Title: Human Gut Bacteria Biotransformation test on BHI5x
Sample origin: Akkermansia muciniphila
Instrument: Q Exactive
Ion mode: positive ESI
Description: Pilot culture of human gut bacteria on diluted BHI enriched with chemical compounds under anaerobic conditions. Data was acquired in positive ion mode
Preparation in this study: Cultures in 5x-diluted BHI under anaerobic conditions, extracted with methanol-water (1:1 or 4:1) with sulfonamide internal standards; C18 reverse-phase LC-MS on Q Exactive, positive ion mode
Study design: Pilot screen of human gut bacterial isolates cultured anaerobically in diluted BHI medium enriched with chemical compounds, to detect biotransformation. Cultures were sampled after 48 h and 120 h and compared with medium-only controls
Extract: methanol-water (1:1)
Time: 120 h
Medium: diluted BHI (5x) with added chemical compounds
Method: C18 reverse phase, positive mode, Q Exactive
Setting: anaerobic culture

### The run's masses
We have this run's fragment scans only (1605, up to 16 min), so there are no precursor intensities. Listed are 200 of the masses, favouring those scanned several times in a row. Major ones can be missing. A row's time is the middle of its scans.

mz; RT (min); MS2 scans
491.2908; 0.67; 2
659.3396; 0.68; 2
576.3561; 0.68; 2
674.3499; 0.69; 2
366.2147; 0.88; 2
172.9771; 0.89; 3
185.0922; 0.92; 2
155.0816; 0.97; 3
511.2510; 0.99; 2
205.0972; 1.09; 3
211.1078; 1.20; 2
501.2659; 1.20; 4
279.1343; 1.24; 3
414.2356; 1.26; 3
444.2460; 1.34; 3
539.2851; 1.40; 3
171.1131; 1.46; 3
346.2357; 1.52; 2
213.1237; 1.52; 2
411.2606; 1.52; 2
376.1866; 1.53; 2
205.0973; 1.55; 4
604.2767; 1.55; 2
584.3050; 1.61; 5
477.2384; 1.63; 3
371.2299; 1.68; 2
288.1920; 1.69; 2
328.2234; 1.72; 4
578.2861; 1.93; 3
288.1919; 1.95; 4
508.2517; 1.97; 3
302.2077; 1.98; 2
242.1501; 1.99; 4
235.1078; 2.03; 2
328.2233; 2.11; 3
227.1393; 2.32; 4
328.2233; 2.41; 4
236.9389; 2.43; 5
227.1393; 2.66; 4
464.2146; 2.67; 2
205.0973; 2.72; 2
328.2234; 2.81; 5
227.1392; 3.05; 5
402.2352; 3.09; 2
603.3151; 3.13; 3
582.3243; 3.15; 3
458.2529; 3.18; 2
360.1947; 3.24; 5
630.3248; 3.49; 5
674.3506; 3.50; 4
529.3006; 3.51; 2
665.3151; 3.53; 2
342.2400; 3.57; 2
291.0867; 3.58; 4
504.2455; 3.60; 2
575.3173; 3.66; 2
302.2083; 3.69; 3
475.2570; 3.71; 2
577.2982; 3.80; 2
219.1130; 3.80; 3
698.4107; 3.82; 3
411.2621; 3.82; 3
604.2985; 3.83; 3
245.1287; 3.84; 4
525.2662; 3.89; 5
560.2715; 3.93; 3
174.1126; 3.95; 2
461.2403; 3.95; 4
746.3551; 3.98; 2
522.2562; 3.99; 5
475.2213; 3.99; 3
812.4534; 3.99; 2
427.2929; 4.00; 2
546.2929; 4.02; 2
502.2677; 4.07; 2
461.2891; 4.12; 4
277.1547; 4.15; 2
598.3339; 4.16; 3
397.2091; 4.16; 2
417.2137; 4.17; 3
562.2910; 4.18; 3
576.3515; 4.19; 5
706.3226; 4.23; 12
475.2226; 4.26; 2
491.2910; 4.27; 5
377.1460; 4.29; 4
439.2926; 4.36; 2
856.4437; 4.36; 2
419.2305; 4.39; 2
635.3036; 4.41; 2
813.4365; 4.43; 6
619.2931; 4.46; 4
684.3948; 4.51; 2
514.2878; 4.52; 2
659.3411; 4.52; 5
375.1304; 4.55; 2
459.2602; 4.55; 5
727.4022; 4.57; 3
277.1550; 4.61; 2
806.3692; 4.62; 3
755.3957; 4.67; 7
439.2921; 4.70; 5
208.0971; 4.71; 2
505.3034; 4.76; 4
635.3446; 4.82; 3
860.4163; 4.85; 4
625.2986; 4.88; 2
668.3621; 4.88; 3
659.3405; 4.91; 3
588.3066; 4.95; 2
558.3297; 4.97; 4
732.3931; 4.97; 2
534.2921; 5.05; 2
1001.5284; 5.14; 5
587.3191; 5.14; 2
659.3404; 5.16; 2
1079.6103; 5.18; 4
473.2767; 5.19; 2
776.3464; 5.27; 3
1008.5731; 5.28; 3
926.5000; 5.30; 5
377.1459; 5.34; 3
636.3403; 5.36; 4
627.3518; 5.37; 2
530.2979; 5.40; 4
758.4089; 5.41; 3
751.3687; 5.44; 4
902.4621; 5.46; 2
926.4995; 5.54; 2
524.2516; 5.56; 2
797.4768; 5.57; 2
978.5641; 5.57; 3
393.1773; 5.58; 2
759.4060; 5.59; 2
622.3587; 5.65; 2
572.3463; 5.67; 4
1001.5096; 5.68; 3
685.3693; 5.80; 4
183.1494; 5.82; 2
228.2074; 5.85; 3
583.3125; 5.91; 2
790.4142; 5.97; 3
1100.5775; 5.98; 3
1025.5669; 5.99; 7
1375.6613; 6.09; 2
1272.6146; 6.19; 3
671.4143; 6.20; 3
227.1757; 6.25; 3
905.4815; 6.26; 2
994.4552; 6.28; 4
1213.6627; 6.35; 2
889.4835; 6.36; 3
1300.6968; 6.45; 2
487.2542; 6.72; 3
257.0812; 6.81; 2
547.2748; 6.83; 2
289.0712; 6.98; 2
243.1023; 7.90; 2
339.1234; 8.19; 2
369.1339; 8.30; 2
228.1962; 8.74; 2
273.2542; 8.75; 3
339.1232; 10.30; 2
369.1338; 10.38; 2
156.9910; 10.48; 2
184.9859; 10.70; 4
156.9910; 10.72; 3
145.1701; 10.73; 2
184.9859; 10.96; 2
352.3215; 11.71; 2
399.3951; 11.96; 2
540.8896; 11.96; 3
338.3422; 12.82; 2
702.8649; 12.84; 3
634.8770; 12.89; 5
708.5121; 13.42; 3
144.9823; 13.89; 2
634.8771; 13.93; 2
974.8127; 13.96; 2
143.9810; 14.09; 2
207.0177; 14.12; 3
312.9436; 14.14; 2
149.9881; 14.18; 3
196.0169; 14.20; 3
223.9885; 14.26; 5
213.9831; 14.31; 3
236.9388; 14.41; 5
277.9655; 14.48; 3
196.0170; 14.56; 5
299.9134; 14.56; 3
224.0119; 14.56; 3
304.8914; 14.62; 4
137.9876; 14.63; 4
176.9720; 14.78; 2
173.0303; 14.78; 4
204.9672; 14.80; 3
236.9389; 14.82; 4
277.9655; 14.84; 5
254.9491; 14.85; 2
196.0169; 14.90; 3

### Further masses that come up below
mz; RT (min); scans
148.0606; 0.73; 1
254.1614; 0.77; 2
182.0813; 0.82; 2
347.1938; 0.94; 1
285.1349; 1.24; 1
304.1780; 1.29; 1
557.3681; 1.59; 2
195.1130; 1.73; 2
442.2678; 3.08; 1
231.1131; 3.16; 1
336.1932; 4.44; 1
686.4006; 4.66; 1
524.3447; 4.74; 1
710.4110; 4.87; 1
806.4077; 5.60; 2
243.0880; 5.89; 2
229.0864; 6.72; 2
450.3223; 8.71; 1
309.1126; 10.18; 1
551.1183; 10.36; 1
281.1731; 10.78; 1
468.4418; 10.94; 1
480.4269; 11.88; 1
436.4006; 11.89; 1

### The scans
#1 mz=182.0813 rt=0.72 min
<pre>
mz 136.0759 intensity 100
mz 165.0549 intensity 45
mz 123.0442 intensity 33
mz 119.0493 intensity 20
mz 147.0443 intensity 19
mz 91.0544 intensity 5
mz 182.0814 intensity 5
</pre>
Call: Tyrosine, C9H11NO3, [M+H]+, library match (level 2). SMILES NC(Cc1ccc(O)cc1)C(=O)O.
Assigned peaks:
182.0814 C9H12NO3+ precursor
165.0549 C9H9O3+
147.0443 C9H7O2+
136.0759 C8H10NO+
123.0442 C7H7O2+
119.0493 C8H7O+
91.0544 C7H7+

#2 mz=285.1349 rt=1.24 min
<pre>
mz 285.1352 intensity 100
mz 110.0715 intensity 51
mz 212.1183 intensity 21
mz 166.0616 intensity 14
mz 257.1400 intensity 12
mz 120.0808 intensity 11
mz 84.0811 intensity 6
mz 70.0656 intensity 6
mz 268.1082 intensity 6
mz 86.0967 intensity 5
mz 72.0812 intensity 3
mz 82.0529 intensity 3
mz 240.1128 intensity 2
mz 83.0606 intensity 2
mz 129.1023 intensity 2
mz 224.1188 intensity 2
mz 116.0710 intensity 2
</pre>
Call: [M+H]+ of C15H16N4O2; a weak lead is CYCLO(-HIS-PHE), O=C1NC(Cc2cnc[nH]2)C(=O)NC1Cc1ccccc1 or something close to it. Estimated probability 0.70. Likely class: Carboxylic acids and derivatives.
Assigned peaks:
285.1352 C15H17N4O2+ precursor
268.1082 C15H14N3O2+
257.1400 C14H17N4O+
240.1128 C14H14N3O+
212.1183 C13H14N3+
166.0616 C7H8N3O2+
120.0808 C8H10N+
110.0715 C5H8N3+
86.0967 C5H12N+
84.0811 C5H10N+
83.0606 C4H7N2+
72.0812 C4H10N+
70.0656 C4H8N+

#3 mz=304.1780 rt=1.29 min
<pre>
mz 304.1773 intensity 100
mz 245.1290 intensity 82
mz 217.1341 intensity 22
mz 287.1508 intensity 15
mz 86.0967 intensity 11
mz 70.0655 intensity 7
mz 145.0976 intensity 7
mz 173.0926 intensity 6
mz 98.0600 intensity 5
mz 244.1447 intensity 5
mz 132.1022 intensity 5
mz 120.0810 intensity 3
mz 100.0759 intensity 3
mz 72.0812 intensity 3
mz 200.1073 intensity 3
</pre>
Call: [M+H]+ of C15H21N5O2; probably N=C(N)NCCCC1NC(=O)C(Cc2ccccc2)NC1=O or a near isomer. Estimated probability 0.74. Likely class: Carboxylic acids and derivatives.
Assigned peaks:
304.1773 C15H22N5O2+ precursor
287.1508 C15H19N4O2+
245.1290 C14H17N2O2+
244.1447 C14H18N3O+
217.1341 C13H17N2O+
145.0976 C6H13N2O2+
132.1022 C6H14NO2+
120.0810 C8H10N+
98.0600 C5H8NO+
86.0967 C5H12N+
70.0655 C4H8N+

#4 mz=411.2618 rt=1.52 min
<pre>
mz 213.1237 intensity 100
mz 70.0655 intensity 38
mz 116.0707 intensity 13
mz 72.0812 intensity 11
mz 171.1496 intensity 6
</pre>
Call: [M+H]+ of C20H34N4O5; probably CC(C)C(N)C(=O)NC(C(=O)N1CCCC1C(=O)N1CCCC1C(=O)O)C(C)C or a near isomer. Estimated probability 0.76.
Assigned peaks:
213.1237 C10H17N2O3+
171.1496 C9H19N2O+
116.0707 C5H10NO2+
72.0812 C4H10N+
70.0655 C4H8N+

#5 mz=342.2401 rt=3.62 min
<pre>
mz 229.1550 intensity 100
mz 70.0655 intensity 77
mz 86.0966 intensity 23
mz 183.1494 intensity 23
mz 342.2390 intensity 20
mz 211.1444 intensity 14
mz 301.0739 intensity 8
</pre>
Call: [M+H]+ of diprotin A (C17H31N3O4); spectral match. CCC(C)C(N)C(=O)N1CCCC1C(=O)NC(C(=O)O)C(C)CC Regioisomers cannot be ruled out by MS2.
Assigned peaks:
342.2390 C17H32N3O4+ precursor
229.1550 C11H21N2O3+
211.1444 C11H19N2O2+
183.1494 C10H19N2O+
86.0966 C5H12N+
70.0655 C4H8N+

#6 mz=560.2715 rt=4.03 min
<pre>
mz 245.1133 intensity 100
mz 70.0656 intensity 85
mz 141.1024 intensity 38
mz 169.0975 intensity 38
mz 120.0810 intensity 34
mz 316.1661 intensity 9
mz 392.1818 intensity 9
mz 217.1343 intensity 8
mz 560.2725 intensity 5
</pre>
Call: [M+H]+ of C27H37N5O8; probably CC(N)C(=O)N1CCCC1C(=O)NC(Cc1ccccc1)C(=O)N1CCCC1C(=O)NC(CCC(=O)O)C(=O)O or a near isomer. Estimated probability 0.77. Likely class: Polypeptides.
Assigned peaks:
560.2725 C27H38N5O8+ precursor
392.1818 C19H26N3O6+
316.1661 C17H22N3O3+
245.1133 C10H17N2O5+
217.1343 C13H17N2O+
169.0975 C8H13N2O2+
141.1024 C7H13N2O+
120.0810 C8H10N+
70.0656 C4H8N+

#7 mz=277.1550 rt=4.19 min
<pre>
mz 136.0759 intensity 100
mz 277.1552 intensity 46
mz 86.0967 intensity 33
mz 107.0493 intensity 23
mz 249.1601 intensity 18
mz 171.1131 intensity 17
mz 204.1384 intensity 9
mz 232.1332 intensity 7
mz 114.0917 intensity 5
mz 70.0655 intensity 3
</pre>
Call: [M+H]+, C15H20N2O3, CC(C)CC1NC(=O)C(Cc2ccc(O)cc2)NC1=O, Cyclo(Tyr-Leu) [level 2] Stereochemistry is not determined.
Assigned peaks:
277.1552 C15H21N2O3+ precursor
249.1601 C14H21N2O2+
232.1332 C14H18NO2+
204.1384 C13H18NO+
171.1131 C8H15N2O2+
136.0759 C8H10NO+
114.0917 C6H12NO+
107.0493 C7H7O+
86.0967 C5H12N+

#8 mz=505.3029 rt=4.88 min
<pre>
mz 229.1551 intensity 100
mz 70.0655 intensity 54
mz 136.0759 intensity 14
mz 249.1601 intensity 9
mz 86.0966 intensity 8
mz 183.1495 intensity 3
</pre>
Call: [M+H]+ of C26H40N4O6; a weak lead is CCC(C)C(NC(=O)C1CCCN1C(=O)C(NC(=O)C(N)Cc1ccc(O)cc1)C(C)CC)C(=O)O or something close to it. Estimated probability 0.53.
Assigned peaks:
249.1601 C14H21N2O2+
229.1551 C11H21N2O3+
136.0759 C8H10NO+
86.0966 C5H12N+
70.0655 C4H8N+

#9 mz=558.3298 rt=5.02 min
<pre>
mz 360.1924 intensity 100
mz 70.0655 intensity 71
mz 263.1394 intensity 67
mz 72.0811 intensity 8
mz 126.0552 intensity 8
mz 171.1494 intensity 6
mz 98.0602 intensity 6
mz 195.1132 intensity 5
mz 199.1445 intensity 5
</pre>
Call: [M+H]+ of C29H43N5O6; probably CC(C)C(N)C(=O)NC(C(=O)N1CCCC1C(=O)N1CCCC1C(=O)NC(Cc1ccccc1)C(=O)O)C(C)C or a near isomer. Estimated probability 0.78. Likely class: Polypeptides.
Assigned peaks:
360.1924 C19H26N3O4+
263.1394 C14H19N2O3+
199.1445 C10H19N2O2+
195.1132 C10H15N2O2+
171.1494 C9H19N2O+
126.0552 C6H8NO2+
98.0602 C5H8NO+
72.0811 C4H10N+
70.0655 C4H8N+

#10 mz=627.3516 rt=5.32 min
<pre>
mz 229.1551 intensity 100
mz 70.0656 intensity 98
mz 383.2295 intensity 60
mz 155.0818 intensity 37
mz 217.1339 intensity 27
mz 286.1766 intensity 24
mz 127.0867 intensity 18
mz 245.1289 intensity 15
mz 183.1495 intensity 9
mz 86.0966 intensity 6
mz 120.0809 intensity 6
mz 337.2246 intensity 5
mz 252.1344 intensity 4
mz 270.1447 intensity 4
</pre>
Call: [M+H]+ of C32H46N6O7; probably Isoleucine, L-prolyl-phenylalanyl-prolylglycyl-prolyl-, CCC(C)C(NC(=O)C1CCCN1C(=O)CNC(=O)C1CCCN1C(=O)C(Cc1ccccc1)NC(=O)C1CCCN1)C(=O)O or a near isomer. Estimated probability 0.74. Likely class: Polypeptides.
Assigned peaks:
383.2295 C18H31N4O5+
337.2246 C17H29N4O3+
286.1766 C13H24N3O4+
245.1289 C14H17N2O2+
229.1551 C11H21N2O3+
217.1339 C13H17N2O+
183.1495 C10H19N2O+
155.0818 C7H11N2O2+
127.0867 C6H11N2O+
120.0809 C8H10N+
86.0966 C5H12N+
70.0656 C4H8N+

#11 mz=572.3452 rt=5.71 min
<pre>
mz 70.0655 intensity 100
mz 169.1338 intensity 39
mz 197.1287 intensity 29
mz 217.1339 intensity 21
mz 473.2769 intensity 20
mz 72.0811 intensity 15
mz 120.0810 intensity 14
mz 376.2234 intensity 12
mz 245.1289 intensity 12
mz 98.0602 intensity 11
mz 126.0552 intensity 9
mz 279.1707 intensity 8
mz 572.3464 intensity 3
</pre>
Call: [M+H]+ of C30H45N5O6; a weak lead is CC(C)CC(NC(=O)C(Cc1ccccc1)NC(=O)C1CCCN1C(=O)C1CCCN1C(=O)C(N)C(C)C)C(=O)O or something close to it. Estimated probability 0.61. Likely class: Polypeptides.
Assigned peaks:
572.3464 C30H46N5O6+ precursor
473.2769 C25H37N4O5+
376.2234 C20H30N3O4+
279.1707 C15H23N2O3+
245.1289 C14H17N2O2+
217.1339 C13H17N2O+
197.1287 C10H17N2O2+
169.1338 C9H17N2O+
126.0552 C6H8NO2+
120.0810 C8H10N+
98.0602 C5H8NO+
72.0811 C4H10N+
70.0655 C4H8N+

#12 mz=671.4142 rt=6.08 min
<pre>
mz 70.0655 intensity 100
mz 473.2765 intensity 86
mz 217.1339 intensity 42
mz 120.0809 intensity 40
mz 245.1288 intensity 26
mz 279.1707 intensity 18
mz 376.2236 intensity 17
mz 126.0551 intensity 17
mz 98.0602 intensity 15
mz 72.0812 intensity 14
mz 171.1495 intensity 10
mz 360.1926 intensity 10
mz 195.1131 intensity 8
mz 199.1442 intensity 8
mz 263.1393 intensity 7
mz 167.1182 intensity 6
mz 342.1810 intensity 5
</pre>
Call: [M+H]+ of C35H54N6O7; a weak lead is CC(C)CC(NC(=O)C(Cc1ccccc1)NC(=O)C1CCCN1C(=O)C1CCCN1C(=O)C(NC(=O)C(N)C(C)C)C(C)C)C(=O)O or something close to it. Estimated probability 0.61. Likely class: Polypeptides.
Assigned peaks:
473.2765 C25H37N4O5+
376.2236 C20H30N3O4+
360.1926 C19H26N3O4+
342.1810 C19H24N3O3+
279.1707 C15H23N2O3+
263.1393 C14H19N2O3+
245.1288 C14H17N2O2+
217.1339 C13H17N2O+
199.1442 C10H19N2O2+
195.1131 C10H15N2O2+
171.1495 C9H19N2O+
167.1182 C9H15N2O+
126.0551 C6H8NO2+
120.0809 C8H10N+
98.0602 C5H8NO+
72.0812 C4H10N+
70.0655 C4H8N+

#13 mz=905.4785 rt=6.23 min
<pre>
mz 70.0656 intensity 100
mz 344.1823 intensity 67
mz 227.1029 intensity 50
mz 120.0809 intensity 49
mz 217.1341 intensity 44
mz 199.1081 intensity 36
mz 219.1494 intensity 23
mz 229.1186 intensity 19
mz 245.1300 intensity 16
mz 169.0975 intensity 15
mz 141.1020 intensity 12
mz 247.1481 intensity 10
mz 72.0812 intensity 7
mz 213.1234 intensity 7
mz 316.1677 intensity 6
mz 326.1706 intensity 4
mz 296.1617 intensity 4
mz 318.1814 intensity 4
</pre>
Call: [M+H]+ of C46H64N8O11; probably CC(NC(=O)C(NC(=O)C(N)Cc1ccccc1)C(C)C)C(=O)N1CCCC1C(=O)NC(Cc1ccccc1)C(=O)N1CCCC1C(=O)NC(CCC(=O)O)C(=O)NC(C(=O)O)C(C)C or a near isomer. Estimated probability 0.74. Likely class: Carboxylic acids and derivatives.
Assigned peaks:
344.1823 C15H26N3O6+
326.1706 C15H24N3O5+
247.1481 C19H19+
229.1186 C10H17N2O4+
227.1029 C10H15N2O4+
219.1494 C13H19N2O+
217.1341 C13H17N2O+
213.1234 C10H17N2O3+
199.1081 C9H15N2O3+
169.0975 C8H13N2O2+
141.1020 C7H13N2O+
120.0809 C8H10N+
72.0812 C4H10N+
70.0656 C4H8N+

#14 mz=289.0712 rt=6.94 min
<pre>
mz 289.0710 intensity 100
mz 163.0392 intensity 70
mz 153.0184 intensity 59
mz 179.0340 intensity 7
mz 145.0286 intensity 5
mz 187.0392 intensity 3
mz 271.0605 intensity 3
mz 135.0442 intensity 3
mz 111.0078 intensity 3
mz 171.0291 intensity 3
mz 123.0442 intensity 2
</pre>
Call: [M+H]+ of C15H12O6; probably Eriodictyol, O=C1CC(c2ccc(O)c(O)c2)Oc2cc(O)cc(O)c21 or a near isomer. Estimated probability 0.89. Likely class: Linear 1,3-diarylpropanoids.
Assigned peaks:
289.0710 C15H13O6+ precursor
271.0605 C15H11O5+
187.0392 C11H7O3+
179.0340 C9H7O4+
163.0392 C9H7O3+
153.0184 C7H5O4+
145.0286 C9H5O2+
135.0442 C8H7O2+
Possible structures for C15H12O6 [M+H]+ (probability):
Eriodictyol, O=C1CC(c2ccc(O)c(O)c2)Oc2cc(O)cc(O)c21: 47%
2',3,4,4',6'-pentahydroxychalcone, O=C(C=Cc1ccc(O)c(O)c1)c1c(O)cc(O)cc1O: 22%
other: 31%

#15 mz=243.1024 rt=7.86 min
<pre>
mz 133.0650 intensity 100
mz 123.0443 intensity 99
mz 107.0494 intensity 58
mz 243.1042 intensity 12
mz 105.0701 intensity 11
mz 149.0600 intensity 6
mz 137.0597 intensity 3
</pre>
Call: C15H14O3, seen as [M+H]+. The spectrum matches Equol, Oc1ccc(C2COc3cc(O)ccc3C2)cc1 (MSI level 2).
Assigned peaks:
243.1042 C15H15O3+ precursor
149.0600 C9H9O2+
137.0597 C8H9O2+
133.0650 C9H9O+
123.0443 C7H7O2+
107.0494 C7H7O+ hydroxybenzyl
105.0701 C8H9+

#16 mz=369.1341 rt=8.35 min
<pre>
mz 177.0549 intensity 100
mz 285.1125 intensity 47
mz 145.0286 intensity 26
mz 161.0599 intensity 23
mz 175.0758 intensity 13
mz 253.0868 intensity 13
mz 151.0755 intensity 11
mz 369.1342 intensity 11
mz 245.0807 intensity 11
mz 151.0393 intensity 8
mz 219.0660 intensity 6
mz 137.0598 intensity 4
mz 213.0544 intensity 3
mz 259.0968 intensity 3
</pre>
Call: [M+H]+ of curcumin (C21H20O6); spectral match. COc1cc(C=CC(=O)CC(=O)C=Cc2ccc(O)c(OC)c2)ccc1O The spectrum does not separate it from COc1ccc(C=CC(=O)CC(=O)C=Cc2cccc(O)c2OC)cc1O.
Assigned peaks:
369.1342 C21H21O6+ precursor
285.1125 C17H17O4+
259.0968 C15H15O4+
253.0868 C16H13O3+
245.0807 C14H13O4+
219.0660 C12H11O4+
213.0544 C13H9O3+
177.0549 C10H9O3+
175.0758 C11H11O2+
161.0599 C10H9O2+
151.0755 C9H11O2+
151.0393 C8H7O3+
145.0286 C9H5O2+
137.0598 C8H9O2+

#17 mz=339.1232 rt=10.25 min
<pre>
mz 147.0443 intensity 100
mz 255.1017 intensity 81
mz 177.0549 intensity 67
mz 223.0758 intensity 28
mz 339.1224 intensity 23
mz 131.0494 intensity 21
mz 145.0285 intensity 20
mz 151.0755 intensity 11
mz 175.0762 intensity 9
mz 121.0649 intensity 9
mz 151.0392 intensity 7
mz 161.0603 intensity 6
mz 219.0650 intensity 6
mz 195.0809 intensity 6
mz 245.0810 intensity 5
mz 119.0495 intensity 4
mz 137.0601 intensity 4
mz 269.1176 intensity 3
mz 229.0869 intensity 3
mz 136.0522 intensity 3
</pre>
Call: Putatively Demethoxycurcumin (C20H18O5, [M+H]+): COc1cc(C=CC(=O)CC(=O)C=Cc2ccc(O)cc2)ccc1O. Compound class: Phenylpropanoids and polyketides / Diarylheptanoids.
Assigned peaks:
339.1224 C20H19O5+ precursor
269.1176 C17H17O3+
255.1017 C16H15O3+
229.0869 C14H13O3+
223.0758 C15H11O2+
219.0650 C12H11O4+
195.0809 C14H11O+
177.0549 C10H9O3+ feruloyl acylium
175.0762 C11H11O2+
161.0603 C10H9O2+
151.0755 C9H11O2+
151.0392 C8H7O3+
147.0443 C9H7O2+ coumaroyl acylium
145.0285 C9H5O2+
137.0601 C8H9O2+
131.0494 C9H7O+
121.0649 C8H9O+
119.0495 C8H7O+

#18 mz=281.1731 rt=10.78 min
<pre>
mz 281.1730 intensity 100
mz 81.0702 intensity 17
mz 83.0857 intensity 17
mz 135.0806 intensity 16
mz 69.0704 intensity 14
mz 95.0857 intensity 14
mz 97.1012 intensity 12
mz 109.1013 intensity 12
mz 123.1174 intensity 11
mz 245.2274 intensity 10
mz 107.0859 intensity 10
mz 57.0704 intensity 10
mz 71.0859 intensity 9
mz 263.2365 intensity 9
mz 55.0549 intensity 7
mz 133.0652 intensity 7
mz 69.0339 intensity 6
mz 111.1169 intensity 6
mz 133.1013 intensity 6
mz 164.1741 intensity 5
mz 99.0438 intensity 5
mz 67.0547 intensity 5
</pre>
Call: [M+Na]+ of C14H26O4; probably Mono(2-ethylhexyl) adipate, CCCCC(CC)COC(=O)CCCCC(=O)O or a near isomer. Estimated probability 0.77. Likely class: Fatty Acyls. This ion alone may not settle the call.
Assigned peaks:
281.1730 C14H26NaO4+ precursor
135.0806 C9H11O+
133.1013 C10H13+
133.0652 C9H9O+
123.1174 C9H15+
111.1169 C8H15+
109.1013 C8H13+
107.0859 C8H11+
99.0438 C5H7O2+
97.1012 C7H13+
95.0857 C7H11+
83.0857 C6H11+
81.0702 C6H9+
71.0859 C5H11+
69.0704 C5H9+
69.0339 C4H5O+
67.0547 C5H7+
57.0704 C4H9+
55.0549 C4H7+

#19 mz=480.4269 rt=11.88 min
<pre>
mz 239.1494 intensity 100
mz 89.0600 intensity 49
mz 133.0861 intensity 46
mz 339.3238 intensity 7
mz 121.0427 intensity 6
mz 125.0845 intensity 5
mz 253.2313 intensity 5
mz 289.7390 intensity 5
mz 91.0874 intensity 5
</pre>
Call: [M+NH4]+ of C26H54O6; a weak lead is 2-[2-[2-[2-(2-hexadecoxyethoxy)ethoxy]ethoxy]ethoxy]ethanol, CCCCCCCCCCCCCCCCOCCOCCOCCOCCOCCO or something close to it. Estimated probability 0.54. Likely class: Organooxygen compounds.
Assigned peaks:
239.1494 C10H23O6+

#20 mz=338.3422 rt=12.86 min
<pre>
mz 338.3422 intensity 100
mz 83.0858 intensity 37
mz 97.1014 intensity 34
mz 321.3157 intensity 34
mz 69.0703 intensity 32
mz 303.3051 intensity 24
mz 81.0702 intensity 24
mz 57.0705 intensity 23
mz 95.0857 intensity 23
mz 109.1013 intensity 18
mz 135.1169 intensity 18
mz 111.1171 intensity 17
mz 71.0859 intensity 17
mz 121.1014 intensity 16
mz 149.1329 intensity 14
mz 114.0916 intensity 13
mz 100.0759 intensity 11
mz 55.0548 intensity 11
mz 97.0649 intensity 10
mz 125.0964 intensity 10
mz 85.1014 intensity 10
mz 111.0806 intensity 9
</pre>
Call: FA 22:1 amide, C22H43NO, [M+H]+ (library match).
Assigned peaks:
338.3422 C22H44NO+ precursor
321.3157 C22H41O+
303.3051 C22H39+
149.1329 C11H17+
135.1169 C10H15+
125.0964 C8H13O+
121.1014 C9H13+
114.0916 C6H12NO+
111.1171 C8H15+
111.0806 C7H11O+
109.1013 C8H13+
100.0759 C5H10NO+
97.1014 C7H13+
97.0649 C6H9O+
95.0857 C7H11+
85.1014 C6H13+
83.0858 C6H11+
81.0702 C6H9+
71.0859 C5H11+
69.0703 C5H9+
57.0705 C4H9+
55.0548 C4H7+

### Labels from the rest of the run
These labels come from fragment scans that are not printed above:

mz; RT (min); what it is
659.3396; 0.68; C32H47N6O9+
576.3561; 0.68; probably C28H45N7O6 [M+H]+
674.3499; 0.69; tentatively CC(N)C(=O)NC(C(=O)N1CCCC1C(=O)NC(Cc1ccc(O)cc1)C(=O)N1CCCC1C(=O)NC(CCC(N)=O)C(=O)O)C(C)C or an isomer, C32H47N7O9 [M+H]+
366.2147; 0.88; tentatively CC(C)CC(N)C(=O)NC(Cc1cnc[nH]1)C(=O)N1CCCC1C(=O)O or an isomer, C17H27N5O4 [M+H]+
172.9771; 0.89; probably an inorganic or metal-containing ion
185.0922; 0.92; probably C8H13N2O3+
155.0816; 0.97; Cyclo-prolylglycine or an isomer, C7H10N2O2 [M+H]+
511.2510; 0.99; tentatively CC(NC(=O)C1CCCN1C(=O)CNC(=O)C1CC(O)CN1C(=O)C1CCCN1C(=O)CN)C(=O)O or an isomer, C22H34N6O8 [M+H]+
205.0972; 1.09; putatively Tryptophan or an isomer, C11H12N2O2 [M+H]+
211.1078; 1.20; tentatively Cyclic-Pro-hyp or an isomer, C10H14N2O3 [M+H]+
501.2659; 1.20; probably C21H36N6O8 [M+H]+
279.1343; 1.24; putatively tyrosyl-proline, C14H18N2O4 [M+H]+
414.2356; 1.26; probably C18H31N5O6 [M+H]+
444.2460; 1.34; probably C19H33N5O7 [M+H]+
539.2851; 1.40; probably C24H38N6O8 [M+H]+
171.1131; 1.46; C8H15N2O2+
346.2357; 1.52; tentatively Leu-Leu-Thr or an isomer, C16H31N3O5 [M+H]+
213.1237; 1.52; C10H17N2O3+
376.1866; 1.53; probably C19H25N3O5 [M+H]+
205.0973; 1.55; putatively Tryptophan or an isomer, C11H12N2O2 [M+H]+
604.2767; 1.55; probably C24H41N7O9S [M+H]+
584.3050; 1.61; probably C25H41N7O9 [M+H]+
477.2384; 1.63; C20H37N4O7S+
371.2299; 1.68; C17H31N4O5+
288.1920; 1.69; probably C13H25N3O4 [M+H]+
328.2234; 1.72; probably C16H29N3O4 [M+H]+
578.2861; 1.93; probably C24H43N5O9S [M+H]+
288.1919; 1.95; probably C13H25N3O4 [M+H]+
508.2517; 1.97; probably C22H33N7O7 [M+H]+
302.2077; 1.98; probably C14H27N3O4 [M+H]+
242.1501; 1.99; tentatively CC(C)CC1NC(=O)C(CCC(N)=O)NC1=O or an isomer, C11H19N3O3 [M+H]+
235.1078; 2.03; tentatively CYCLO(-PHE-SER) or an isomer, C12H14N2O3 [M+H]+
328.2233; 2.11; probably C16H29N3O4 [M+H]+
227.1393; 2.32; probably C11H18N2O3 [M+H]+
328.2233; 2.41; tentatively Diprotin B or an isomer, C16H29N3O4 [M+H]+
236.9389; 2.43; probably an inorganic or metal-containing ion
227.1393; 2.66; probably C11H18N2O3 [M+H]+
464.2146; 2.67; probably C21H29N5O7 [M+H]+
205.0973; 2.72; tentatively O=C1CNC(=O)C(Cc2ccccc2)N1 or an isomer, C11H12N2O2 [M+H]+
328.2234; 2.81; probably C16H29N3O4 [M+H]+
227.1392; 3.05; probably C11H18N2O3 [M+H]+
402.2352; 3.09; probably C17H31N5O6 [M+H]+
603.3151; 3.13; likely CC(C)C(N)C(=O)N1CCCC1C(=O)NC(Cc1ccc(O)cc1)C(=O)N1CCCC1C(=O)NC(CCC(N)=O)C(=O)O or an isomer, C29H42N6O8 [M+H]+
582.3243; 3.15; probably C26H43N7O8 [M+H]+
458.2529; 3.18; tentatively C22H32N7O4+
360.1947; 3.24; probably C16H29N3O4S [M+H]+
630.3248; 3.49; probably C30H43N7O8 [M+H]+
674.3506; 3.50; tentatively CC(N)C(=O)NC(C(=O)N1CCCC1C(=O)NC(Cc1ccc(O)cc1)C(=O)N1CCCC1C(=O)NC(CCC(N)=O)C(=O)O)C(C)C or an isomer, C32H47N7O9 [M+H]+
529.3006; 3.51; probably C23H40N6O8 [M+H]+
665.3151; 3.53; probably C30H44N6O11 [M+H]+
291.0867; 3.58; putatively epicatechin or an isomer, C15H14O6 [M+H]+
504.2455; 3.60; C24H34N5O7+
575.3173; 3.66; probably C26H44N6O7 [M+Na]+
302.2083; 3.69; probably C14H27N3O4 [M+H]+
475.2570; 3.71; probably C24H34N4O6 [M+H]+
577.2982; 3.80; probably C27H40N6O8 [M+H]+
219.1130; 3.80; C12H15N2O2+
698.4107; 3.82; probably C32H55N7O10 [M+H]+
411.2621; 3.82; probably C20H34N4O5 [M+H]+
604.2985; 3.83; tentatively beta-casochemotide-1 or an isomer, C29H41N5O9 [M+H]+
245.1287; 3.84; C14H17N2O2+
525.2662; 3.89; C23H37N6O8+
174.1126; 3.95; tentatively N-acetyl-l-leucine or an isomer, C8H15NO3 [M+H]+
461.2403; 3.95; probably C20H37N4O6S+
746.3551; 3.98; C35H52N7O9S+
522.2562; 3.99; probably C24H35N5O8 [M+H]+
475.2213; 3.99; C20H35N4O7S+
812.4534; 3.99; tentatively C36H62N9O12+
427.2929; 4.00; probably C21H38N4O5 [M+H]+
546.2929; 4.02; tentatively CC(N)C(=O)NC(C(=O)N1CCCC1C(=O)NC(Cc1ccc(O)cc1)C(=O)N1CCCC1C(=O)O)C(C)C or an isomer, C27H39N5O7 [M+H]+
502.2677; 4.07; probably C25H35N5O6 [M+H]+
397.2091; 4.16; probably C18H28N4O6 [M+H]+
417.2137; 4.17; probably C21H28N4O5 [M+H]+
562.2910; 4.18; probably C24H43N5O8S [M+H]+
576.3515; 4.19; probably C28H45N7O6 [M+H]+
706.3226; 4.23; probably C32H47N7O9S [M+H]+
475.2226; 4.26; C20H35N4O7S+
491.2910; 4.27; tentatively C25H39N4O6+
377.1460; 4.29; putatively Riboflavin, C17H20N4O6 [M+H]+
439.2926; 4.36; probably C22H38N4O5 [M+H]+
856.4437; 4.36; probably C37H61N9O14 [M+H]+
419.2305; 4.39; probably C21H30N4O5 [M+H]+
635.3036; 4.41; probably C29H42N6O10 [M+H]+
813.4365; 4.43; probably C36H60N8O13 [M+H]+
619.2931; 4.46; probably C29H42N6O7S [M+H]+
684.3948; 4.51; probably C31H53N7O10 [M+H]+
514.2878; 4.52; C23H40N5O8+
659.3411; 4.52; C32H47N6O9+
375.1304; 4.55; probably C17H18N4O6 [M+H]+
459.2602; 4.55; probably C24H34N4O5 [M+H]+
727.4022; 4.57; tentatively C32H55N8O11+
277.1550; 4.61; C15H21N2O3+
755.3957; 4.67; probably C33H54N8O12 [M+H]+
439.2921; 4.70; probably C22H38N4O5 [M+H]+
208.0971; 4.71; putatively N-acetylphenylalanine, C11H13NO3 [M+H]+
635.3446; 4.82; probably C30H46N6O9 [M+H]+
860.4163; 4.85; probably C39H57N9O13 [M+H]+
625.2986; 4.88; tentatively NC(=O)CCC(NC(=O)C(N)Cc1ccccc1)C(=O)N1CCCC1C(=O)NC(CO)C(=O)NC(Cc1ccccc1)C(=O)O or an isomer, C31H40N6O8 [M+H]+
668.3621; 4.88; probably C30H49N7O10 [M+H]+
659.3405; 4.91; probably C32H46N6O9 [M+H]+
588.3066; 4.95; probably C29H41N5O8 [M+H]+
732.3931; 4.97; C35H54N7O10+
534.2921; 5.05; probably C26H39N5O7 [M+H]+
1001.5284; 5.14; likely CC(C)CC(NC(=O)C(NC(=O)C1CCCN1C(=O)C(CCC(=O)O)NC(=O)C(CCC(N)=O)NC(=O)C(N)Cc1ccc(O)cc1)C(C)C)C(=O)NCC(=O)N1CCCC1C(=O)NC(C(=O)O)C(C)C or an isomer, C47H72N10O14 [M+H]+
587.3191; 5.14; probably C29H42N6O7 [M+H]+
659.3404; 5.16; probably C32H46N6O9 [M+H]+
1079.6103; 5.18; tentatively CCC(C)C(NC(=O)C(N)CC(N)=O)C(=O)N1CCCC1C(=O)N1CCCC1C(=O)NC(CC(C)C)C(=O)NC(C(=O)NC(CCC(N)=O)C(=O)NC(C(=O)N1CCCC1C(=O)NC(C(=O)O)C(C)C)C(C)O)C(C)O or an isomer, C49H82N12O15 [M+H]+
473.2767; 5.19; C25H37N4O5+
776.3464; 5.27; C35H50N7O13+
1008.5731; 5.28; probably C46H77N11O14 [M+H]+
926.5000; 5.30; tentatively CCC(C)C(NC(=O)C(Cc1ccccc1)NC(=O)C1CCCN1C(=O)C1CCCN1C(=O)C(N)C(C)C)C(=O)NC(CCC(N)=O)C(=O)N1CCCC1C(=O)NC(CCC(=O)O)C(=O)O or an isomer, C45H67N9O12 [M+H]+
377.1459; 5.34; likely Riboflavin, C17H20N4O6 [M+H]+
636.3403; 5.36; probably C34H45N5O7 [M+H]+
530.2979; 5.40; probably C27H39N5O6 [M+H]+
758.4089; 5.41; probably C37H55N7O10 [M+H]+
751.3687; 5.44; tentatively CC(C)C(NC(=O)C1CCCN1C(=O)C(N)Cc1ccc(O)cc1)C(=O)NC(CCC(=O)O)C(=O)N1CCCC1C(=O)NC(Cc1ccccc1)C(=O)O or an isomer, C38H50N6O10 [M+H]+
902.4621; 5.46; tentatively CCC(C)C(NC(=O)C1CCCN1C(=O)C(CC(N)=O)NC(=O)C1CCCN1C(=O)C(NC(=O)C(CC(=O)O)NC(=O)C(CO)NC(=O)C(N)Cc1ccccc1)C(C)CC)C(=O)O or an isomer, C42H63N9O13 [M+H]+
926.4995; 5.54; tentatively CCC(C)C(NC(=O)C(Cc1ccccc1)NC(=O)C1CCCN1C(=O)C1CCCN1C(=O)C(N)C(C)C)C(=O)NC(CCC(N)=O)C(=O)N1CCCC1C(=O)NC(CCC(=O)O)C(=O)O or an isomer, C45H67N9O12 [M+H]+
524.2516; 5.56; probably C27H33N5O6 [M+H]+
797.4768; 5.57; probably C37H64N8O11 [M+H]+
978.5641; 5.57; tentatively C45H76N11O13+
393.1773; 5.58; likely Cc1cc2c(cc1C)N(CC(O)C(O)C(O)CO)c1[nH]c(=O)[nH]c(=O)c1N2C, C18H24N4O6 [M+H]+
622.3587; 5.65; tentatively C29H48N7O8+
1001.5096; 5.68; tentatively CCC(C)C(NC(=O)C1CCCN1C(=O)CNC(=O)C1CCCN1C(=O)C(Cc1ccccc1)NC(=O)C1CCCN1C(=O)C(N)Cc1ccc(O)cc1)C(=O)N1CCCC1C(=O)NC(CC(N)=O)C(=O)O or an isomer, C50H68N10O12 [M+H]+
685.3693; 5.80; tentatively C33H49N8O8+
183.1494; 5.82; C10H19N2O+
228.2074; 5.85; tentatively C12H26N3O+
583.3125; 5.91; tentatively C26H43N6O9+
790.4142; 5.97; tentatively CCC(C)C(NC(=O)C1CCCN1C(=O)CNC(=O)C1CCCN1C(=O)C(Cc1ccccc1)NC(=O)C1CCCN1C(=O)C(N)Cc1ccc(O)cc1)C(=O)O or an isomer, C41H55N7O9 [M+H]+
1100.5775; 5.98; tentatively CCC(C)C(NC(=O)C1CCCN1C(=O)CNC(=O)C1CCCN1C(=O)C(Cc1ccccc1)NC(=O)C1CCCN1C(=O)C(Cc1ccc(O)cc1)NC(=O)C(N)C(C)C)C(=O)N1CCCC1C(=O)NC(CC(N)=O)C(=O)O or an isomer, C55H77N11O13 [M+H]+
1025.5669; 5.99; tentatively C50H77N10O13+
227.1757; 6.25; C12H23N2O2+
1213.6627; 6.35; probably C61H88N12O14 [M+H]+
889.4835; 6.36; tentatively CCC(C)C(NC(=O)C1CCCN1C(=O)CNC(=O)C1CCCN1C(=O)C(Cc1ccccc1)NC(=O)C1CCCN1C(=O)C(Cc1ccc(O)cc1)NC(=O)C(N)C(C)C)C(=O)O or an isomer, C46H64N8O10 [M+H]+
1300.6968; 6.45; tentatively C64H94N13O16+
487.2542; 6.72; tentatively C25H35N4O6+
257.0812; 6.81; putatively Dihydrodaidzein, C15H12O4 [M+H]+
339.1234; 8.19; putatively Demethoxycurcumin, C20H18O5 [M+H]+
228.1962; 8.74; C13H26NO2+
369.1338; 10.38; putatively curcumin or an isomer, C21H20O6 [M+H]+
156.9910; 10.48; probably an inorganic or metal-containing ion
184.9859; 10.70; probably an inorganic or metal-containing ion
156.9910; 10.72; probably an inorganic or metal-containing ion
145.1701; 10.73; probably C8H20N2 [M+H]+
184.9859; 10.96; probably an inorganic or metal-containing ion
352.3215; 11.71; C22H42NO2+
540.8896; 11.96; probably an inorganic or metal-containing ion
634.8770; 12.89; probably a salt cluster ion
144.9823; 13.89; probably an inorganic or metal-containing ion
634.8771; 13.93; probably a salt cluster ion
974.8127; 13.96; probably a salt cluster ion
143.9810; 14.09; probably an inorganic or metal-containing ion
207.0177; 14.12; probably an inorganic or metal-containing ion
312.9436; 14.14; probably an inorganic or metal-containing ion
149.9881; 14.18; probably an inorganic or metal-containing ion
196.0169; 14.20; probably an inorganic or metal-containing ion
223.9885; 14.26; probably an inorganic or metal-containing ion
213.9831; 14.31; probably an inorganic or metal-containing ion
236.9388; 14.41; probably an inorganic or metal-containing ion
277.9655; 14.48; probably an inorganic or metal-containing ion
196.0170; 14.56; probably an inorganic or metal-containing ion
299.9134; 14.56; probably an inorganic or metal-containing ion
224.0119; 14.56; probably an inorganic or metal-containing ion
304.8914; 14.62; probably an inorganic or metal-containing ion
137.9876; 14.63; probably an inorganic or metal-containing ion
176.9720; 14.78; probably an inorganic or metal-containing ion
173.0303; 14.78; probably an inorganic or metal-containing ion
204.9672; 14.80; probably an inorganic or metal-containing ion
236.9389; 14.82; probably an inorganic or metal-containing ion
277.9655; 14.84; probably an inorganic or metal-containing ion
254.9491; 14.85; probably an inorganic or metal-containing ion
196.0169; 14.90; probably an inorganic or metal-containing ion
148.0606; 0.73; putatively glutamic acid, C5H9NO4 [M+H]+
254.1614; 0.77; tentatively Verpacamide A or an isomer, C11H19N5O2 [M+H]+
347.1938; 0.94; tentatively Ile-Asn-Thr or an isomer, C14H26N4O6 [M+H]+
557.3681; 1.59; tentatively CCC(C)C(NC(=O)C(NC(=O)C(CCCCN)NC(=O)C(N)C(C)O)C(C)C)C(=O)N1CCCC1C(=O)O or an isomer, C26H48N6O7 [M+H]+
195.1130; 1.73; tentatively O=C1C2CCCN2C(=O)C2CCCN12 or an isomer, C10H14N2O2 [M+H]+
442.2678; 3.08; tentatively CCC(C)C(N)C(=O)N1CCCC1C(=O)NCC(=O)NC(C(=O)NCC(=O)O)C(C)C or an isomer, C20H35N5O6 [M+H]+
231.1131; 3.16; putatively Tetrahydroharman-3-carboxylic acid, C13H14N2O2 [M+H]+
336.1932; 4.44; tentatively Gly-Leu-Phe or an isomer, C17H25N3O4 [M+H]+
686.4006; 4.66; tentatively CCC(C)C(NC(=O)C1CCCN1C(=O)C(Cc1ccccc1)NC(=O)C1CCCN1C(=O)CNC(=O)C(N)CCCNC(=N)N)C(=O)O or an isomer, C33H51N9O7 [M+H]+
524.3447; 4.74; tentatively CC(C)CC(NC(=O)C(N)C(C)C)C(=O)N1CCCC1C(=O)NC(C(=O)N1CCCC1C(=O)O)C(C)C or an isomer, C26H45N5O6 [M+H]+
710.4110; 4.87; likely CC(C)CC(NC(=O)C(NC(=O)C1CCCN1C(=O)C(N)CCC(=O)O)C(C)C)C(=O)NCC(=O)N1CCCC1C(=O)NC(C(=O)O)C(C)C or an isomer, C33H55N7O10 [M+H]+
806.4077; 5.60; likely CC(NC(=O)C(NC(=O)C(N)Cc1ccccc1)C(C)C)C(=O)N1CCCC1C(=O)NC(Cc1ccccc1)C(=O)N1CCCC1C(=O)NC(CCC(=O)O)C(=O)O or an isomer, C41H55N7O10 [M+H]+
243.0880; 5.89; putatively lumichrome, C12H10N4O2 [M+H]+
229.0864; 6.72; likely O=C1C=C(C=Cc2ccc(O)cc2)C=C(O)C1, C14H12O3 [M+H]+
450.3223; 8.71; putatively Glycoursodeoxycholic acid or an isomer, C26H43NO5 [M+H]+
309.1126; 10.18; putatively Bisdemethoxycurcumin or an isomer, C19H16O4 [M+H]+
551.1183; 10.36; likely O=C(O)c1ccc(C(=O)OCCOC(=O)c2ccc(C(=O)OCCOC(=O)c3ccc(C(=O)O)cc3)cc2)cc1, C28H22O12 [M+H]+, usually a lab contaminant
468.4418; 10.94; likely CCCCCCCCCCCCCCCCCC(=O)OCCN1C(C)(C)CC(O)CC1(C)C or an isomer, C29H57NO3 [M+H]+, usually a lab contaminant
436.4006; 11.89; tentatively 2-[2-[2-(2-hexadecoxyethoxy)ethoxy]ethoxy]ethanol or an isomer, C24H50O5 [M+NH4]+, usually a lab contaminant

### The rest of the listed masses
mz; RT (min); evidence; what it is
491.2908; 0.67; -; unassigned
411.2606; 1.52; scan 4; likely CC(C)C(N)C(=O)NC(C(=O)N1CCCC1C(=O)N1CCCC1C(=O)O)C(C)C or an isomer, C20H34N4O5 [M+H]+
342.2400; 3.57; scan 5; putatively diprotin A or an isomer, C17H31N3O4 [M+H]+
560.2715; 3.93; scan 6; likely CC(N)C(=O)N1CCCC1C(=O)NC(Cc1ccccc1)C(=O)N1CCCC1C(=O)NC(CCC(=O)O)C(=O)O or an isomer, C27H37N5O8 [M+H]+
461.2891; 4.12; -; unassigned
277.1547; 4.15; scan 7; putatively Cyclo(Tyr-Leu) or an isomer, C15H20N2O3 [M+H]+
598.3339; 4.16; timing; probably [M+Na]+ of the molecule that gives 576.3515 (C28H45N7O6)
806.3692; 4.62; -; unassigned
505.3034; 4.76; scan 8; tentatively CCC(C)C(NC(=O)C1CCCN1C(=O)C(NC(=O)C(N)Cc1ccc(O)cc1)C(C)CC)C(=O)O or an isomer, C26H40N4O6 [M+H]+
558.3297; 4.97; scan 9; likely CC(C)C(N)C(=O)NC(C(=O)N1CCCC1C(=O)N1CCCC1C(=O)NC(Cc1ccccc1)C(=O)O)C(C)C or an isomer, C29H43N5O6 [M+H]+
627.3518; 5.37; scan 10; likely Isoleucine, L-prolyl-phenylalanyl-prolylglycyl-prolyl- or an isomer, C32H46N6O7 [M+H]+
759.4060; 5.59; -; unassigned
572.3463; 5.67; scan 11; tentatively CC(C)CC(NC(=O)C(Cc1ccccc1)NC(=O)C1CCCN1C(=O)C1CCCN1C(=O)C(N)C(C)C)C(=O)O or an isomer, C30H45N5O6 [M+H]+
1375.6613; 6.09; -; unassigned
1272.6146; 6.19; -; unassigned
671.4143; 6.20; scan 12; tentatively CC(C)CC(NC(=O)C(Cc1ccccc1)NC(=O)C1CCCN1C(=O)C1CCCN1C(=O)C(NC(=O)C(N)C(C)C)C(C)C)C(=O)O or an isomer, C35H54N6O7 [M+H]+
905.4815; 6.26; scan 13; likely CC(NC(=O)C(NC(=O)C(N)Cc1ccccc1)C(C)C)C(=O)N1CCCC1C(=O)NC(Cc1ccccc1)C(=O)N1CCCC1C(=O)NC(CCC(=O)O)C(=O)NC(C(=O)O)C(C)C or an isomer, C46H64N8O11 [M+H]+
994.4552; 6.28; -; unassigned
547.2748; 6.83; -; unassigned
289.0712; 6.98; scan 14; likely Eriodictyol or an isomer, C15H12O6 [M+H]+
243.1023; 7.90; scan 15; putatively Equol, C15H14O3 [M+H]+
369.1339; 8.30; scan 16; putatively curcumin or an isomer, C21H20O6 [M+H]+
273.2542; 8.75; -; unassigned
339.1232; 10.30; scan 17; putatively Demethoxycurcumin, C20H18O5 [M+H]+
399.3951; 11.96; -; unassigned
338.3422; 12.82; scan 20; putatively FA 22:1 amide, C22H43NO [M+H]+, usually a lab contaminant
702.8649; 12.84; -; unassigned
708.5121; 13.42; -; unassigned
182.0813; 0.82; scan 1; putatively Tyrosine, C9H11NO3 [M+H]+
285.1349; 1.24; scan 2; tentatively CYCLO(-HIS-PHE) or an isomer, C15H16N4O2 [M+H]+
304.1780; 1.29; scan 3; likely N=C(N)NCCCC1NC(=O)C(Cc2ccccc2)NC1=O or an isomer, C15H21N5O2 [M+H]+
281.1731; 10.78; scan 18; likely Mono(2-ethylhexyl) adipate or an isomer, C14H26O4 [M+Na]+, usually a lab contaminant
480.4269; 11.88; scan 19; tentatively 2-[2-[2-[2-(2-hexadecoxyethoxy)ethoxy]ethoxy]ethoxy]ethanol or an isomer, C26H54O6 [M+NH4]+, usually a lab contaminant

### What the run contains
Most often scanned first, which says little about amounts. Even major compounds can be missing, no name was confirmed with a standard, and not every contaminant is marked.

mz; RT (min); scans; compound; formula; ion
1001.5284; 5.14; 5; likely CC(C)CC(NC(=O)C(NC(=O)C1CCCN1C(=O)C(CCC(=O)O)NC(=O)C(CCC(N)=O)NC(=O)C(N)Cc1ccc(O)cc1)C(C)C)C(=O)NCC(=O)N1CCCC1C(=O)NC(C(=O)O)C(C)C or an isomer; C47H72N10O14; [M+H]+
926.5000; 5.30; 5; tentatively CCC(C)C(NC(=O)C(Cc1ccccc1)NC(=O)C1CCCN1C(=O)C1CCCN1C(=O)C(N)C(C)C)C(=O)NC(CCC(N)=O)C(=O)N1CCCC1C(=O)NC(CCC(=O)O)C(=O)O or an isomer; C45H67N9O12; [M+H]+
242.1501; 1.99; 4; tentatively CC(C)CC1NC(=O)C(CCC(N)=O)NC1=O or an isomer; C11H19N3O3; [M+H]+
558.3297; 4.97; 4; likely CC(C)C(N)C(=O)NC(C(=O)N1CCCC1C(=O)N1CCCC1C(=O)NC(Cc1ccccc1)C(=O)O)C(C)C or an isomer; C29H43N5O6; [M+H]+
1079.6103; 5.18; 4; tentatively CCC(C)C(NC(=O)C(N)CC(N)=O)C(=O)N1CCCC1C(=O)N1CCCC1C(=O)NC(CC(C)C)C(=O)NC(C(=O)NC(CCC(N)=O)C(=O)NC(C(=O)N1CCCC1C(=O)NC(C(=O)O)C(C)C)C(C)O)C(C)O or an isomer; C49H82N12O15; [M+H]+
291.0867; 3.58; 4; putatively epicatechin or an isomer; C15H14O6; [M+H]+
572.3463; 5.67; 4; tentatively CC(C)CC(NC(=O)C(Cc1ccccc1)NC(=O)C1CCCN1C(=O)C1CCCN1C(=O)C(N)C(C)C)C(=O)O or an isomer; C30H45N5O6; [M+H]+
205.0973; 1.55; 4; putatively Tryptophan or an isomer; C11H12N2O2; [M+H]+
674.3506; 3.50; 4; tentatively CC(N)C(=O)NC(C(=O)N1CCCC1C(=O)NC(Cc1ccc(O)cc1)C(=O)N1CCCC1C(=O)NC(CCC(N)=O)C(=O)O)C(C)C or an isomer; C32H47N7O9; [M+H]+
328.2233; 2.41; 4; tentatively Diprotin B or an isomer; C16H29N3O4; [M+H]+
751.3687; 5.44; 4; tentatively CC(C)C(NC(=O)C1CCCN1C(=O)C(N)Cc1ccc(O)cc1)C(=O)NC(CCC(=O)O)C(=O)N1CCCC1C(=O)NC(Cc1ccccc1)C(=O)O or an isomer; C38H50N6O10; [M+H]+
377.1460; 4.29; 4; putatively Riboflavin; C17H20N4O6; [M+H]+
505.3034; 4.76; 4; tentatively CCC(C)C(NC(=O)C1CCCN1C(=O)C(NC(=O)C(N)Cc1ccc(O)cc1)C(C)CC)C(=O)O or an isomer; C26H40N4O6; [M+H]+
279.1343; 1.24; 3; putatively tyrosyl-proline; C14H18N2O4; [M+H]+
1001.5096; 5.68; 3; tentatively CCC(C)C(NC(=O)C1CCCN1C(=O)CNC(=O)C1CCCN1C(=O)C(Cc1ccccc1)NC(=O)C1CCCN1C(=O)C(N)Cc1ccc(O)cc1)C(=O)N1CCCC1C(=O)NC(CC(N)=O)C(=O)O or an isomer; C50H68N10O12; [M+H]+
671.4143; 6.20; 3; tentatively CC(C)CC(NC(=O)C(Cc1ccccc1)NC(=O)C1CCCN1C(=O)C1CCCN1C(=O)C(NC(=O)C(N)C(C)C)C(C)C)C(=O)O or an isomer; C35H54N6O7; [M+H]+
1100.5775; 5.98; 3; tentatively CCC(C)C(NC(=O)C1CCCN1C(=O)CNC(=O)C1CCCN1C(=O)C(Cc1ccccc1)NC(=O)C1CCCN1C(=O)C(Cc1ccc(O)cc1)NC(=O)C(N)C(C)C)C(=O)N1CCCC1C(=O)NC(CC(N)=O)C(=O)O or an isomer; C55H77N11O13; [M+H]+
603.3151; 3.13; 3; likely CC(C)C(N)C(=O)N1CCCC1C(=O)NC(Cc1ccc(O)cc1)C(=O)N1CCCC1C(=O)NC(CCC(N)=O)C(=O)O or an isomer; C29H42N6O8; [M+H]+
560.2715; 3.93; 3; likely CC(N)C(=O)N1CCCC1C(=O)NC(Cc1ccccc1)C(=O)N1CCCC1C(=O)NC(CCC(=O)O)C(=O)O or an isomer; C27H37N5O8; [M+H]+
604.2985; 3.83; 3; tentatively beta-casochemotide-1 or an isomer; C29H41N5O9; [M+H]+
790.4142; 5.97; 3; tentatively CCC(C)C(NC(=O)C1CCCN1C(=O)CNC(=O)C1CCCN1C(=O)C(Cc1ccccc1)NC(=O)C1CCCN1C(=O)C(N)Cc1ccc(O)cc1)C(=O)O or an isomer; C41H55N7O9; [M+H]+
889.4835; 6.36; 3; tentatively CCC(C)C(NC(=O)C1CCCN1C(=O)CNC(=O)C1CCCN1C(=O)C(Cc1ccccc1)NC(=O)C1CCCN1C(=O)C(Cc1ccc(O)cc1)NC(=O)C(N)C(C)C)C(=O)O or an isomer; C46H64N8O10; [M+H]+
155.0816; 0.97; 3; Cyclo-prolylglycine or an isomer; C7H10N2O2; [M+H]+
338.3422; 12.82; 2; putatively FA 22:1 amide, usually a lab contaminant; C22H43NO; [M+H]+
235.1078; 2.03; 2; tentatively CYCLO(-PHE-SER) or an isomer; C12H14N2O3; [M+H]+
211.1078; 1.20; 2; tentatively Cyclic-Pro-hyp or an isomer; C10H14N2O3; [M+H]+
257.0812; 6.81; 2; putatively Dihydrodaidzein; C15H12O4; [M+H]+
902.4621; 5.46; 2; tentatively CCC(C)C(NC(=O)C1CCCN1C(=O)C(CC(N)=O)NC(=O)C1CCCN1C(=O)C(NC(=O)C(CC(=O)O)NC(=O)C(CO)NC(=O)C(N)Cc1ccccc1)C(C)CC)C(=O)O or an isomer; C42H63N9O13; [M+H]+
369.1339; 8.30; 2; putatively curcumin or an isomer; C21H20O6; [M+H]+
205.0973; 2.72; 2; tentatively O=C1CNC(=O)C(Cc2ccccc2)N1 or an isomer; C11H12N2O2; [M+H]+
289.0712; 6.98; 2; likely Eriodictyol or an isomer; C15H12O6; [M+H]+
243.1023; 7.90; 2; putatively Equol; C15H14O3; [M+H]+
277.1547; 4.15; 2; putatively Cyclo(Tyr-Leu) or an isomer; C15H20N2O3; [M+H]+
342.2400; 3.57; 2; putatively diprotin A or an isomer; C17H31N3O4; [M+H]+
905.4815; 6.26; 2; likely CC(NC(=O)C(NC(=O)C(N)Cc1ccccc1)C(C)C)C(=O)N1CCCC1C(=O)NC(Cc1ccccc1)C(=O)N1CCCC1C(=O)NC(CCC(=O)O)C(=O)NC(C(=O)O)C(C)C or an isomer; C46H64N8O11; [M+H]+
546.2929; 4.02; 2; tentatively CC(N)C(=O)NC(C(=O)N1CCCC1C(=O)NC(Cc1ccc(O)cc1)C(=O)N1CCCC1C(=O)O)C(C)C or an isomer; C27H39N5O7; [M+H]+
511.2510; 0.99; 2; tentatively CC(NC(=O)C1CCCN1C(=O)CNC(=O)C1CC(O)CN1C(=O)C1CCCN1C(=O)CN)C(=O)O or an isomer; C22H34N6O8; [M+H]+
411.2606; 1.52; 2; likely CC(C)C(N)C(=O)NC(C(=O)N1CCCC1C(=O)N1CCCC1C(=O)O)C(C)C or an isomer; C20H34N4O5; [M+H]+
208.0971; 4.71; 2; putatively N-acetylphenylalanine; C11H13NO3; [M+H]+
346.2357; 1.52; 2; tentatively Leu-Leu-Thr or an isomer; C16H31N3O5; [M+H]+
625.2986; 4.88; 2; tentatively NC(=O)CCC(NC(=O)C(N)Cc1ccccc1)C(=O)N1CCCC1C(=O)NC(CO)C(=O)NC(Cc1ccccc1)C(=O)O or an isomer; C31H40N6O8; [M+H]+
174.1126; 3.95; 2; tentatively N-acetyl-l-leucine or an isomer; C8H15NO3; [M+H]+
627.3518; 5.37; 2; likely Isoleucine, L-prolyl-phenylalanyl-prolylglycyl-prolyl- or an isomer; C32H46N6O7; [M+H]+
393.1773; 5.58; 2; likely Cc1cc2c(cc1C)N(CC(O)C(O)C(O)CO)c1[nH]c(=O)[nH]c(=O)c1N2C; C18H24N4O6; [M+H]+
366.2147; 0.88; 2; tentatively CC(C)CC(N)C(=O)NC(Cc1cnc[nH]1)C(=O)N1CCCC1C(=O)O or an isomer; C17H27N5O4; [M+H]+
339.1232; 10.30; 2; putatively Demethoxycurcumin; C20H18O5; [M+H]+
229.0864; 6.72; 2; likely O=C1C=C(C=Cc2ccc(O)cc2)C=C(O)C1; C14H12O3; [M+H]+
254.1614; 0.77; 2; tentatively Verpacamide A or an isomer; C11H19N5O2; [M+H]+
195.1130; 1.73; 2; tentatively O=C1C2CCCN2C(=O)C2CCCN12 or an isomer; C10H14N2O2; [M+H]+
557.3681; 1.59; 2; tentatively CCC(C)C(NC(=O)C(NC(=O)C(CCCCN)NC(=O)C(N)C(C)O)C(C)C)C(=O)N1CCCC1C(=O)O or an isomer; C26H48N6O7; [M+H]+
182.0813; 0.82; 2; putatively Tyrosine; C9H11NO3; [M+H]+
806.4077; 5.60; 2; likely CC(NC(=O)C(NC(=O)C(N)Cc1ccccc1)C(C)C)C(=O)N1CCCC1C(=O)NC(Cc1ccccc1)C(=O)N1CCCC1C(=O)NC(CCC(=O)O)C(=O)O or an isomer; C41H55N7O10; [M+H]+
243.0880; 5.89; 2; putatively lumichrome; C12H10N4O2; [M+H]+
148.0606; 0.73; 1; putatively glutamic acid; C5H9NO4; [M+H]+
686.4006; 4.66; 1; tentatively CCC(C)C(NC(=O)C1CCCN1C(=O)C(Cc1ccccc1)NC(=O)C1CCCN1C(=O)CNC(=O)C(N)CCCNC(=N)N)C(=O)O or an isomer; C33H51N9O7; [M+H]+
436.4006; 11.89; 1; tentatively 2-[2-[2-(2-hexadecoxyethoxy)ethoxy]ethoxy]ethanol or an isomer, usually a lab contaminant; C24H50O5; [M+NH4]+
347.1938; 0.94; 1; tentatively Ile-Asn-Thr or an isomer; C14H26N4O6; [M+H]+
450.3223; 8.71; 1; putatively Glycoursodeoxycholic acid or an isomer; C26H43NO5; [M+H]+
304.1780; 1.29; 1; likely N=C(N)NCCCC1NC(=O)C(Cc2ccccc2)NC1=O or an isomer; C15H21N5O2; [M+H]+
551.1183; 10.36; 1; likely O=C(O)c1ccc(C(=O)OCCOC(=O)c2ccc(C(=O)OCCOC(=O)c3ccc(C(=O)O)cc3)cc2)cc1, usually a lab contaminant; C28H22O12; [M+H]+
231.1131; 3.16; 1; putatively Tetrahydroharman-3-carboxylic acid; C13H14N2O2; [M+H]+
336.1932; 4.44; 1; tentatively Gly-Leu-Phe or an isomer; C17H25N3O4; [M+H]+
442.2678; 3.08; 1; tentatively CCC(C)C(N)C(=O)N1CCCC1C(=O)NCC(=O)NC(C(=O)NCC(=O)O)C(C)C or an isomer; C20H35N5O6; [M+H]+
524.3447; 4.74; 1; tentatively CC(C)CC(NC(=O)C(N)C(C)C)C(=O)N1CCCC1C(=O)NC(C(=O)N1CCCC1C(=O)O)C(C)C or an isomer; C26H45N5O6; [M+H]+
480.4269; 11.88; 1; tentatively 2-[2-[2-[2-(2-hexadecoxyethoxy)ethoxy]ethoxy]ethoxy]ethanol or an isomer, usually a lab contaminant; C26H54O6; [M+NH4]+
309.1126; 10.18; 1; putatively Bisdemethoxycurcumin or an isomer; C19H16O4; [M+H]+
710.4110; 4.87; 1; likely CC(C)CC(NC(=O)C(NC(=O)C1CCCN1C(=O)C(N)CCC(=O)O)C(C)C)C(=O)NCC(=O)N1CCCC1C(=O)NC(C(=O)O)C(C)C or an isomer; C33H55N7O10; [M+H]+
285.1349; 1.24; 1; tentatively CYCLO(-HIS-PHE) or an isomer; C15H16N4O2; [M+H]+
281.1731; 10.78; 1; likely Mono(2-ethylhexyl) adipate or an isomer, usually a lab contaminant; C14H26O4; [M+Na]+
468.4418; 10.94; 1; likely CCCCCCCCCCCCCCCCCC(=O)OCCN1C(C)(C)CC(O)CC1(C)C or an isomer, usually a lab contaminant; C29H57NO3; [M+H]+